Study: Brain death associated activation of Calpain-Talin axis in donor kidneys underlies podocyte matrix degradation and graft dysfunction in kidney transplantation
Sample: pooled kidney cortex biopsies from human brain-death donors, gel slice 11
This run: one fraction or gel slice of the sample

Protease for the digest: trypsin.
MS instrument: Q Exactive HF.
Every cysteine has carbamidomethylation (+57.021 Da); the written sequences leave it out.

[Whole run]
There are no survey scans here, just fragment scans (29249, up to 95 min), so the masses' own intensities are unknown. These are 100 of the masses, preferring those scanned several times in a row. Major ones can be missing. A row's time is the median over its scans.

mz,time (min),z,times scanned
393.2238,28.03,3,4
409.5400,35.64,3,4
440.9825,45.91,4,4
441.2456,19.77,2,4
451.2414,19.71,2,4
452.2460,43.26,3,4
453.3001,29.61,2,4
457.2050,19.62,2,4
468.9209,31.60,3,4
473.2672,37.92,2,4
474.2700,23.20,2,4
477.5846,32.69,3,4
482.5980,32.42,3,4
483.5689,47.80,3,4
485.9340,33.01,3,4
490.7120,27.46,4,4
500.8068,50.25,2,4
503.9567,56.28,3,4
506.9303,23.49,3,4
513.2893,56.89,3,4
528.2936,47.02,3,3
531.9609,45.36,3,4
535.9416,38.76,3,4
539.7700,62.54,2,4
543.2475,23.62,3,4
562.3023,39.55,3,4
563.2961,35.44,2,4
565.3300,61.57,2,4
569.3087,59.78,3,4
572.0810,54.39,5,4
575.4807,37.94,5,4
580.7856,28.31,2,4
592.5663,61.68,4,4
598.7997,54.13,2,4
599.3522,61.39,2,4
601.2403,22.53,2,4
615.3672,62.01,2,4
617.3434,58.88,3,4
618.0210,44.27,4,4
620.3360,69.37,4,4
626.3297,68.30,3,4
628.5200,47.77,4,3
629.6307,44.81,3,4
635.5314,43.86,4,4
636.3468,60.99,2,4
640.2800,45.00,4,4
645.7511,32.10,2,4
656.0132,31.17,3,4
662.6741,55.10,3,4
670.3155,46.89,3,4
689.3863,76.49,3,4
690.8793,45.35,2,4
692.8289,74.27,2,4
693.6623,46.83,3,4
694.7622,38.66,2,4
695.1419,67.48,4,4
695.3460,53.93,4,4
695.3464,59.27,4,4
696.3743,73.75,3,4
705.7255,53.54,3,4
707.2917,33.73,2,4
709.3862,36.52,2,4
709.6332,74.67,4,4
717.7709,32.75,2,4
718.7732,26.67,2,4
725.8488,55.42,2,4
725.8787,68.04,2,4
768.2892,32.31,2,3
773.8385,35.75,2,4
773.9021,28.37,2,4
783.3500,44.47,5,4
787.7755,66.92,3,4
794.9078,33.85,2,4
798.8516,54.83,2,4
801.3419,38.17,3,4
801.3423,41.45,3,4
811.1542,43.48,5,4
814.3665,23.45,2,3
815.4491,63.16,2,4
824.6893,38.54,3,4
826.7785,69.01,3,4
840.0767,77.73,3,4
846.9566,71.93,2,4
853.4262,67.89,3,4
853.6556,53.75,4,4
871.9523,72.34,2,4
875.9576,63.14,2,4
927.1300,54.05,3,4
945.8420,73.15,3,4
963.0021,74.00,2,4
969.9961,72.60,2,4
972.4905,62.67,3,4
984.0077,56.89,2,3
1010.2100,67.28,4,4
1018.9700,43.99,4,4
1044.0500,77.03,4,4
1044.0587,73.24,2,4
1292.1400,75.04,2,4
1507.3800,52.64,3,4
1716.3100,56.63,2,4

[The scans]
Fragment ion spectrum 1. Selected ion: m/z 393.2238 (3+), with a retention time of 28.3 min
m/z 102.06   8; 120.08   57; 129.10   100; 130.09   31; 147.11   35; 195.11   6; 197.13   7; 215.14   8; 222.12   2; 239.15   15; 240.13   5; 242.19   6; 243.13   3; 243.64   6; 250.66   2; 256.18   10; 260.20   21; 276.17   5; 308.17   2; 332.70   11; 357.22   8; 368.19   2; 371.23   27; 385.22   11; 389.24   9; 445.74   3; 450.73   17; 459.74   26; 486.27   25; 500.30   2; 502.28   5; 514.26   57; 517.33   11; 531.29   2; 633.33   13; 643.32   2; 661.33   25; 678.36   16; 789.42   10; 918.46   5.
Rank 1: VREEFKELK (confident, 99%)
Fragment annotation: 102.06 imm E; 120.08 b2-NH3^2; 129.10 y1-H2O; 130.09 y1-NH3; 147.11 y1; 215.14 int. EL-CO; 239.15 b2-NH3; 242.19 y2-H2O; 243.13 int. EL; 250.66 y4-NH3^2; 256.18 b2; 260.20 y2; 276.17 int. FK; 308.17 y7^3; 332.70 y5^2; 357.22 a3; 368.19 b3-NH3; 371.23 y3-H2O; 385.22 b3; 389.24 y3; 450.73 b7-H2O^2; 459.74 b7^2; 486.27 a4; 500.30 y4-NH3; 514.26 b4; 517.33 y4; 531.29 y8-NH3^2; 633.33 a5; 643.32 b5-H2O; 661.33 b5; 789.42 b6; 918.46 b7

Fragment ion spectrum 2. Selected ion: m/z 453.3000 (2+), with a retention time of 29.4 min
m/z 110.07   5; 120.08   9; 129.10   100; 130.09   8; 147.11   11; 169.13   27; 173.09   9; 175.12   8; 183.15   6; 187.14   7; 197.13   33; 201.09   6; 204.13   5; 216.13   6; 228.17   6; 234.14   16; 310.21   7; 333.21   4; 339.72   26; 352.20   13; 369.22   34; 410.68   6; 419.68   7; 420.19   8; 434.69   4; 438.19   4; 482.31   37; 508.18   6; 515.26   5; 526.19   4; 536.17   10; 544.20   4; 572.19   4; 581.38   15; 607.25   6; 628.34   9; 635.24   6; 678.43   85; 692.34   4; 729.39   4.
Rank 1: KVPVIPPR (confident, 99%)
Fragment annotation: 175.12 y1; 204.13 b4-NH3^2; 228.17 b2; 310.21 int. PVI; 339.72 y6^2; 352.20 y3-NH3; 369.22 y3; 482.31 y4; 581.38 y5; 678.43 y6

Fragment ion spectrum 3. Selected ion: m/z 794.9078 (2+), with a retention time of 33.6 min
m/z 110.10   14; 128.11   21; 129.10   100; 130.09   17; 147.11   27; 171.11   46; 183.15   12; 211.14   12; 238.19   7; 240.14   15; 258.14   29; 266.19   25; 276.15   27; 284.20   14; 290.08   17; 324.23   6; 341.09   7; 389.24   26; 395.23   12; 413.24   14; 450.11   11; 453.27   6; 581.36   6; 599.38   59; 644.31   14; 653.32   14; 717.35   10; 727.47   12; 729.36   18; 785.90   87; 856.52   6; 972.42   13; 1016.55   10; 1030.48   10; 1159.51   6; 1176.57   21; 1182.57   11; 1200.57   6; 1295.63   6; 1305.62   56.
Rank 1: [Acetyl]-LKECCEKPLLEK (probable, 85%)
Fragment annotation: 128.11 a1; 129.10 y1-H2O; 130.09 y1-NH3; 147.11 y1; 183.15 int. PL-CO; 211.14 int. PL; 258.14 y2-H2O; 266.19 b2-H2O; 276.15 y2; 284.20 b2; 290.08 int. EC; 324.23 int. PLL; 389.24 y3; 395.23 b3-H2O; 413.24 b3; 450.11 int. ECC; 453.27 int. PLLE; 581.36 y5-H2O; 599.38 y5; 644.31 y10-H2O^2; 653.32 y10^2; 717.35 y11^2; 727.47 y6; 785.90 prec-H2O^2; 856.52 y7; 972.42 b7-H2O; 1016.55 y8; 1176.57 y9; 1182.57 b9-H2O; 1200.57 b9; 1295.63 b10-H2O; 1305.62 y10

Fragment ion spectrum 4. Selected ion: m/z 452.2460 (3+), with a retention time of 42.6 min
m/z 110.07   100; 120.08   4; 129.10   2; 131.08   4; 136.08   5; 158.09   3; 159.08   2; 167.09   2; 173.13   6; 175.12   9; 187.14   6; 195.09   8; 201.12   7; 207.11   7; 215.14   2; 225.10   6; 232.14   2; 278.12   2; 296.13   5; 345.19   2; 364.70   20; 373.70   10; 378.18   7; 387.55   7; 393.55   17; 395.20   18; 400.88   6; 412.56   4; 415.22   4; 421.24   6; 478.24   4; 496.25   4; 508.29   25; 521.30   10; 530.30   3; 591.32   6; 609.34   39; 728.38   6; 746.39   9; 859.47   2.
Rank 1: TGHSLLHTLYGR (confident, 99%)
Fragment annotation: 110.07 imm H; 131.08 a2; 136.08 imm Y; 158.09 y1-NH3; 159.08 b2; 167.09 int. GH-CO; 173.13 int. SL-CO; 175.12 y1; 187.14 int. TL-CO; 195.09 int. GH; 201.12 int. SL; 215.14 int. TL; 225.10 int. HS; 232.14 y2; 278.12 b3-H2O; 296.13 b3; 364.70 b7-H2O^2; 373.70 b7^2; 378.18 y3-NH3; 395.20 y3; 415.22 b8-H2O^2; 421.24 y7-H2O^2; 478.24 b5-H2O; 496.25 b5; 508.29 y4; 521.30 y9-H2O^2; 530.30 y9^2; 591.32 b6-H2O; 609.34 b6; 728.38 b7-H2O; 746.39 b7; 859.47 y7

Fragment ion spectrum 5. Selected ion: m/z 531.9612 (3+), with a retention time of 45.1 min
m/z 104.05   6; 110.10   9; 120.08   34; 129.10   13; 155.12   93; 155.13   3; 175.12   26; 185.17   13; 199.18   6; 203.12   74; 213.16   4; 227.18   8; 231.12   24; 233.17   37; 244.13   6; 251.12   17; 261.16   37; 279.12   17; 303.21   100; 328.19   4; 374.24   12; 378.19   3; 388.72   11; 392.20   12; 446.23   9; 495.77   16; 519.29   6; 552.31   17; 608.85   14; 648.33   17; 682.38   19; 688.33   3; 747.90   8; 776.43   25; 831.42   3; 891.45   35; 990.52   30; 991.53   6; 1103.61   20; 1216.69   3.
Rank 1: VMFLLVDKETDKR (confident, 99%)
Fragment annotation: 104.05 imm M; 120.08 imm F; 175.12 y1; 185.17 int. LV-CO; 199.18 int. LL-CO; 203.12 a2; 213.16 int. LV; 227.18 int. LL; 231.12 b2; 233.17 int. FL-CO; 244.13 int. DK; 251.12 int. MF-CO; 261.16 int. FL; 279.12 int. MF; 303.21 y2; 328.19 int. LVD; 374.24 int. FLL; 378.19 b3; 388.72 y6^2; 392.20 int. MFL; 446.23 y7^2; 495.77 y8^2; 519.29 y4; 552.31 y9^2; 608.85 y10^2; 648.33 y5; 682.38 y11^2; 747.90 y12^2; 776.43 y6; 891.45 y7; 990.52 y8; 1103.61 y9; 1216.69 y10

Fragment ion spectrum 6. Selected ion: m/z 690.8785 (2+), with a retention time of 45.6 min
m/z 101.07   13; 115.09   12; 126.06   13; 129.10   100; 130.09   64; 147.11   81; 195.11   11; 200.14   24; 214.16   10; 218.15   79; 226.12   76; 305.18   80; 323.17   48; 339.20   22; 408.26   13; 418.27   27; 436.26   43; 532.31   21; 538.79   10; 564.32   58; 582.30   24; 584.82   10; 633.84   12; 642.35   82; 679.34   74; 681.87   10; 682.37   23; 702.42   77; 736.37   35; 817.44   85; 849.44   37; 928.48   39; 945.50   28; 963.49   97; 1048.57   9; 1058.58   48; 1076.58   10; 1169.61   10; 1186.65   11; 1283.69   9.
Rank 1: PPQLQN[Deamidated]GLNLSAK (confident, 99%)
Fragment annotation: 101.07 imm Q; 129.10 y1-H2O; 130.09 y1-NH3; 147.11 y1; 195.11 b2; 200.14 y2-H2O; 218.15 y2; 226.12 int. PQ; 305.18 y3; 323.17 b3; 339.20 int. PQL; 408.26 a4; 418.27 y4; 436.26 b4; 532.31 y5; 564.32 b5; 584.82 y11-H2O^2; 633.84 y12-NH3^2; 642.35 y12^2; 679.34 b6; 681.87 prec-H2O^2; 682.37 prec-NH3^2; 702.42 y7; 736.37 b7; 817.44 y8; 849.44 b8; 928.48 y9-NH3; 945.50 y9; 963.49 b9; 1058.58 y10; 1076.58 b10; 1169.61 y11-NH3; 1186.65 y11; 1283.69 y12

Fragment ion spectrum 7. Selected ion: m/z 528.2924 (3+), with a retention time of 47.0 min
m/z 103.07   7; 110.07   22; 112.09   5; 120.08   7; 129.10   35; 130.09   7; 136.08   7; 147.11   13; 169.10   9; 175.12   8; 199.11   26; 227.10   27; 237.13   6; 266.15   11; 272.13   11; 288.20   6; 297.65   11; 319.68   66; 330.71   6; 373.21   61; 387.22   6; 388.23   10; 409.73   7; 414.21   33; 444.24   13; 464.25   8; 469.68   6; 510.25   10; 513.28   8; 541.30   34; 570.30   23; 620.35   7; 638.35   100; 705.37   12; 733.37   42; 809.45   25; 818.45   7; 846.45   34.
Rank 1: YLHVGYIVPPAPEK (confident, 99%)
Fragment annotation: 110.07 imm H; 129.10 y1-H2O; 130.09 y1-NH3; 136.08 imm Y; 147.11 y1; 169.10 int. PA; 199.11 int. PE-CO; 227.10 int. PE; 237.13 int. HV; 266.15 int. PPA; 319.68 y6^2; 373.21 y3; 414.21 b3; 444.24 y4; 513.28 b4; 541.30 y5; 570.30 b5; 638.35 y6; 705.37 a6; 733.37 b6; 818.45 a7; 846.45 b7

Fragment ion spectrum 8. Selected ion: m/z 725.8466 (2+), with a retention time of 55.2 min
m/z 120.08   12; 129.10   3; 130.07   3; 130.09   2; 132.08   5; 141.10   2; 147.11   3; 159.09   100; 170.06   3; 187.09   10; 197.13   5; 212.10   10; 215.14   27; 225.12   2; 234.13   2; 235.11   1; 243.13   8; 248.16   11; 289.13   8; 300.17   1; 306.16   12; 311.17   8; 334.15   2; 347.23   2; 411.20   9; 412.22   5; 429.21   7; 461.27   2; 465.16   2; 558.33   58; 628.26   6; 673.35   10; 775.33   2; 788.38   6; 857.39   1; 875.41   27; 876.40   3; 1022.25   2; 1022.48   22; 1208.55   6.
Rank 1: ELWFSDDPNVTK (confident, 99%)
Fragment annotation: 120.08 imm F; 129.10 y1-H2O; 130.09 y1-NH3; 147.11 y1; 159.09 imm W; 212.10 int. PN; 215.14 a2; 225.12 b2-H2O; 235.11 int. FS; 243.13 b2; 248.16 y2; 300.17 int. LW; 306.16 int. WF-CO; 311.17 int. PNV; 334.15 int. WF; 347.23 y3; 411.20 b3-H2O; 412.22 int. PNVT; 429.21 b3; 461.27 y4; 465.16 int. FSDD; 558.33 y5; 673.35 y6; 788.38 y7; 857.39 y8-H2O; 875.41 y8; 1022.48 y9; 1208.55 y10

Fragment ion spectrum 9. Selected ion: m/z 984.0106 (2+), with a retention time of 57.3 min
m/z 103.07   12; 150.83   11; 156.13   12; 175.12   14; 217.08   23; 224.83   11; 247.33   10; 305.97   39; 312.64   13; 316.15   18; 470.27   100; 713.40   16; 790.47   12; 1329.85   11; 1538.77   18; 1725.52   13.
Rank 1: SEVIGDGNQIEIEIPPTR (probable, 90%)
Fragment annotation: 175.12 y1; 217.08 b2; 316.15 b3; 470.27 y4; 1538.77 y14

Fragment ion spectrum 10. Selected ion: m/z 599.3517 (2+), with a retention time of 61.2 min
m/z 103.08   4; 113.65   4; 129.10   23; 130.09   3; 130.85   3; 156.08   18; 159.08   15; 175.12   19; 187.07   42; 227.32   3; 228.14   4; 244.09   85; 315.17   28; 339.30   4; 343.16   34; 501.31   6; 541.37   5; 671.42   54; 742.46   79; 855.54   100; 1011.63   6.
Rank 1: DAGVIAGLNVLR (confident, 99%)
Fragment annotation: 159.08 a2; 175.12 y1; 187.07 b2; 228.14 int. LN; 244.09 b3; 315.17 a4; 343.16 b4; 501.31 y4; 671.42 y6; 742.46 y7; 855.54 y8; 1011.63 y10

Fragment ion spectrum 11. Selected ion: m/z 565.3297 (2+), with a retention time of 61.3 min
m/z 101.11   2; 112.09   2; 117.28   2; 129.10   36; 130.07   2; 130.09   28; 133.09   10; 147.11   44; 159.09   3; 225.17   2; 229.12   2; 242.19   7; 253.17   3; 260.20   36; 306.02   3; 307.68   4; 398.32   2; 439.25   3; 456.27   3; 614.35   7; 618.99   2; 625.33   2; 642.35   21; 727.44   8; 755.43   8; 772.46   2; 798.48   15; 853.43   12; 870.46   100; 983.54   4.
Rank 1: RLWWLDLK (confident, 99%)
Fragment annotation: 101.11 imm K; 112.09 imm R-NH3; 129.10 y1-H2O; 130.09 y1-NH3; 147.11 y1; 159.09 imm W; 229.12 int. LD; 242.19 y2-H2O; 253.17 b2-NH3; 260.20 y2; 439.25 b3-NH3; 456.27 b3; 614.35 a4; 625.33 b4-NH3; 642.35 b4; 727.44 a5; 755.43 b5; 853.43 b6-NH3; 870.46 b6; 983.54 b7

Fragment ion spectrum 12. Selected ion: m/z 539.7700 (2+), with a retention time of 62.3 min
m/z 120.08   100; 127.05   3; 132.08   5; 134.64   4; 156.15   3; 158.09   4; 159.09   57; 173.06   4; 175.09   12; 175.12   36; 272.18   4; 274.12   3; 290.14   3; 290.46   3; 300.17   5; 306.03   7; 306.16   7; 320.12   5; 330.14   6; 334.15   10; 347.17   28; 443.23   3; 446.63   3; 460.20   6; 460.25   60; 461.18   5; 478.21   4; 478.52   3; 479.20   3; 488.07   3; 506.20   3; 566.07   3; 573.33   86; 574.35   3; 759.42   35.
Rank 1: GDFWLLGDR (confident, 99%)
Fragment annotation: 120.08 imm F; 158.09 y1-NH3; 159.09 imm W; 173.06 b2; 175.12 y1; 272.18 int. WL-CO; 290.14 y2; 300.17 int. WL; 306.16 int. FW-CO; 320.12 b3; 330.14 y3-NH3; 334.15 int. FW; 347.17 y3; 443.23 y4-NH3; 460.25 y4; 506.20 b4; 573.33 y5; 759.42 y6

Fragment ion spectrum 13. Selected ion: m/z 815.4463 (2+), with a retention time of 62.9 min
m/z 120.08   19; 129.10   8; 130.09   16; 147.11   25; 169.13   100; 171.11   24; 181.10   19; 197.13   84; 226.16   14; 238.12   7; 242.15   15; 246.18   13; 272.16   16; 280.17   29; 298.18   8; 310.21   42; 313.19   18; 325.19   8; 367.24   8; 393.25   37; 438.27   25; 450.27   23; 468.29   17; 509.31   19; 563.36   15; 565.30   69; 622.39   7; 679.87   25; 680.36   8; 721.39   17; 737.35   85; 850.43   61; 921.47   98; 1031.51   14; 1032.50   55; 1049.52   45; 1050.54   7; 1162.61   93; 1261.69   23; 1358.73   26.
Rank 1: LGTPVLQALGDGDFVK (confident, 99%)
Fragment annotation: 120.08 imm F; 129.10 y1-H2O; 130.09 y1-NH3; 147.11 y1; 169.13 int. PV-CO; 171.11 b2; 197.13 int. PV; 242.15 int. LQ; 246.18 y2; 272.16 b3; 280.17 int. TPV-H2O; 298.18 int. TPV; 310.21 int. PVL; 313.19 int. LQA; 393.25 y3; 438.27 int. PVLQ; 450.27 b5-H2O; 468.29 b5; 509.31 int. PVLQA; 563.36 b6-H2O; 565.30 y5; 622.39 int. PVLQAL; 679.87 y13^2; 721.39 y14-H2O^2; 737.35 y7; 850.43 y8; 921.47 y9; 1031.51 y10-H2O; 1032.50 y10-NH3; 1049.52 y10; 1162.61 y11; 1261.69 y12; 1358.73 y13

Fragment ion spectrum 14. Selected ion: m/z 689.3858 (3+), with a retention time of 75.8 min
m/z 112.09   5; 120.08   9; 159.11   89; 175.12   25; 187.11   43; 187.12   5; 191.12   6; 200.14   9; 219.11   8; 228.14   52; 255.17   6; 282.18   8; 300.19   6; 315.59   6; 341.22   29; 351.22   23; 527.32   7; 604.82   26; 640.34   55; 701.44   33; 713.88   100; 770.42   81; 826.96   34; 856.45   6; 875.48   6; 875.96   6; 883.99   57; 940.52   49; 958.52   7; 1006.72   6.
Rank 1: SVINLLFAAYTGDVSALRR (confident, 99%)
Fragment annotation: 112.09 imm R-NH3; 120.08 imm F; 159.11 a2; 175.12 y1; 187.11 b2; 191.12 int. FA-CO; 200.14 int. IN-CO; 219.11 int. FA; 228.14 int. IN; 282.18 b3-H2O; 300.19 b3; 341.22 int. INL; 351.22 y6^2; 527.32 b5; 604.82 y11^2; 640.34 y12^2; 701.44 y6; 713.88 y13^2; 770.42 y14^2; 826.96 y15^2; 856.45 y8-NH3; 875.48 y16-NH3^2; 883.99 y16^2; 940.52 y17^2

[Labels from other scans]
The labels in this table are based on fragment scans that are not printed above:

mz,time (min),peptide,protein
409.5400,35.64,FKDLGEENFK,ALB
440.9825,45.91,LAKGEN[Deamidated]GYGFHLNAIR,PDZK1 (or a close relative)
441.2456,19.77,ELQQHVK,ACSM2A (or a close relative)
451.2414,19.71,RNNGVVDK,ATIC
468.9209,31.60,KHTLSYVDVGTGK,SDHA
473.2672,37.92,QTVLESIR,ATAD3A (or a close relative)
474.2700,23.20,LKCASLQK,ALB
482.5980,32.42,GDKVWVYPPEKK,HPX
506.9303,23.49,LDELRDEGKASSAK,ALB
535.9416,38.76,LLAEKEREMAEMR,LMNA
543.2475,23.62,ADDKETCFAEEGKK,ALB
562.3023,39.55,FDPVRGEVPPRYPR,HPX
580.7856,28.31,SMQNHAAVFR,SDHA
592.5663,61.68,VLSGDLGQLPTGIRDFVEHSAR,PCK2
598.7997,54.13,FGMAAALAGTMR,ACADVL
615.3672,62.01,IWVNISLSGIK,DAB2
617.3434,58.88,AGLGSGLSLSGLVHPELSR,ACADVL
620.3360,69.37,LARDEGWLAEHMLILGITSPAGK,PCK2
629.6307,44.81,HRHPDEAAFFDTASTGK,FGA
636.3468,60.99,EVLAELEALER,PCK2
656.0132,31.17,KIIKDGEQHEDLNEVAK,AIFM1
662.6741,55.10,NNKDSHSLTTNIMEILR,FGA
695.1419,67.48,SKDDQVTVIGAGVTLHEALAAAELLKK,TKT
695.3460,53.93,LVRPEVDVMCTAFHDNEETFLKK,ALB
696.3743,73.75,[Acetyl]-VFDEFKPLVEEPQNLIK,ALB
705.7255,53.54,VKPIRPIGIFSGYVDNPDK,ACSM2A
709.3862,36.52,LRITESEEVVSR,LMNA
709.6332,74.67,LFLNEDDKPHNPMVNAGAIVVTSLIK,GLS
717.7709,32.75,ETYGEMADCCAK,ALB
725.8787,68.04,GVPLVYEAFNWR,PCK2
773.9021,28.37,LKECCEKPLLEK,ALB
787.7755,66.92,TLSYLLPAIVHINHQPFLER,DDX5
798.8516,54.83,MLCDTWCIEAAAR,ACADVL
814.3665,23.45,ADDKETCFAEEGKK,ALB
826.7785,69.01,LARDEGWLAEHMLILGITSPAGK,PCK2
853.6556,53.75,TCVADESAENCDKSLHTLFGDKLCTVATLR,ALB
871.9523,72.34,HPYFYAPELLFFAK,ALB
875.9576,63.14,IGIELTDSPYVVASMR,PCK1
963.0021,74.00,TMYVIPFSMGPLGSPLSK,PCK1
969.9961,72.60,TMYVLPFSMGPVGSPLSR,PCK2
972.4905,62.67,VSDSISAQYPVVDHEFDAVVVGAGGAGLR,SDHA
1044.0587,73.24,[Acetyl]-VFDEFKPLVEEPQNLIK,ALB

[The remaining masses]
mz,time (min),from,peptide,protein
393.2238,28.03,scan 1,VREEFKELK,LMNA
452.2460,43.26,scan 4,TGHSLLHTLYGR,SDHA
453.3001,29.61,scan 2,KVPVIPPR,PRELP
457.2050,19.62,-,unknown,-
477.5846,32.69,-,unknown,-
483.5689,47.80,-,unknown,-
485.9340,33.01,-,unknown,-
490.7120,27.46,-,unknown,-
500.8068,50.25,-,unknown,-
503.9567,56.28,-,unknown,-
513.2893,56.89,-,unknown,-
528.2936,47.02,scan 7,YLHVGYIVPPAPEK,SNX2
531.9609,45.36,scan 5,VMFLLVDKETDKR,PDZK1 (or a close relative)
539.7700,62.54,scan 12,GDFWLLGDR,ACSM2A (or a close relative)
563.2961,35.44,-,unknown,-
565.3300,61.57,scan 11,RLWWLDLK,HPX
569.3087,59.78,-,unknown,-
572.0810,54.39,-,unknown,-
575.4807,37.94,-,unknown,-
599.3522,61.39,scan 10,DAGVIAGLNVLR,HSPA1A (or a close relative)
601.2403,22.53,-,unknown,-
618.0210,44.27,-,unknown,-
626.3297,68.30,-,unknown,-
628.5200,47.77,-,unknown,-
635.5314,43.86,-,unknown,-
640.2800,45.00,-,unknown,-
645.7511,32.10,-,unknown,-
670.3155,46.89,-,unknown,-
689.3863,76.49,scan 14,SVINLLFAAYTGDVSALRR,GLS
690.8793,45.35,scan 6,PPQLQN[Deamidated]GLNLSAK,PCK1
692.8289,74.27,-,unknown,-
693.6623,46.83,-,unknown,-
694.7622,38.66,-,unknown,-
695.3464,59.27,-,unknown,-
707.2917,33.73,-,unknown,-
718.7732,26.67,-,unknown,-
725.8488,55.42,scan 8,ELWFSDDPNVTK,AIFM1
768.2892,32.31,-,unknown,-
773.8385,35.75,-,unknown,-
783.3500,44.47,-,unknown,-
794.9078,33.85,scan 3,[Acetyl]-LKECCEKPLLEK,ALB
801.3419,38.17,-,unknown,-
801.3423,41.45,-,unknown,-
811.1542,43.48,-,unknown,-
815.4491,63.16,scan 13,LGTPVLQALGDGDFVK,PCK2
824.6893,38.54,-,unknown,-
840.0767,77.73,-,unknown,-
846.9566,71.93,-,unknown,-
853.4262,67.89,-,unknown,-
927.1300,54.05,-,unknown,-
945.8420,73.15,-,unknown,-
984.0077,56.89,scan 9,SEVIGDGNQIEIEIPPTR,FARSB
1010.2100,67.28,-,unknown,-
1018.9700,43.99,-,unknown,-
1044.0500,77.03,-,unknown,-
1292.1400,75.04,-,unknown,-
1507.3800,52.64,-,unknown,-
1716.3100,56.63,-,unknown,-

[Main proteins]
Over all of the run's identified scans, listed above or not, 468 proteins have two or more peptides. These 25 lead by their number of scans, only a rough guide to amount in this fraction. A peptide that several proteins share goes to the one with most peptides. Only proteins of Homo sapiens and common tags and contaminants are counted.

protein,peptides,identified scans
"Albumin (ALB, P02768)",97,770
"Phosphoenolpyruvate carboxykinase [GTP], mitochondrial (PCK2, Q16822)",57,216
"Apoptosis-inducing factor 1, mitochondrial (AIFM1, O95831)",48,147
"Prelamin-A/C (LMNA, P02545)",75,143
"Very long-chain specific acyl-CoA dehydrogenase, mitochondrial (ACADVL, P49748)",56,128
"Succinate dehydrogenase [ubiquinone] flavoprotein subunit, mitochondrial (SDHA, P31040)",37,100
"Acyl-coenzyme A synthetase ACSM2A, mitochondrial (ACSM2A, Q08AH3)",41,99
"Na(+)/H(+) exchange regulatory cofactor NHE-RF3 (PDZK1, Q5T2W1)",45,95
"V-type proton ATPase catalytic subunit A (ATP6V1A, P38606)",40,92
"Fibrinogen alpha chain (FGA, P02671)",47,87
"Heat shock 70 kDa protein 1A (HSPA1A, P0DMV8)",43,87
"Transketolase (TKT, P29401)",41,79
"Phosphoenolpyruvate carboxykinase, cytosolic [GTP] (PCK1, P35558)",41,77
"Lamin-B2 (LMNB2, Q03252)",53,75
"60 kDa heat shock protein, mitochondrial (HSPD1, P10809)",42,74
"Glutaminase kidney isoform, mitochondrial (GLS, O94925)",40,74
"Stress-induced-phosphoprotein 1 (STIP1, P31948)",53,68
"Carnitine O-palmitoyltransferase 2, mitochondrial (CPT2, P23786)",42,61
"Electron transfer flavoprotein-ubiquinone oxidoreductase, mitochondrial (ETFDH, Q16134)",31,57
"Carnitine O-acetyltransferase (CRAT, P43155)",33,56
"Dihydropyrimidinase-related protein 2 (DPYSL2, Q16555)",32,56
"Plastin-3 (PLS3, P13797)",40,55
"Hemopexin (HPX, P02790)",22,51
"ATPase family AAA domain-containing protein 3A (ATAD3A, Q9NVI7)",36,46
"Bifunctional purine biosynthesis protein ATIC (ATIC, P31939)",35,45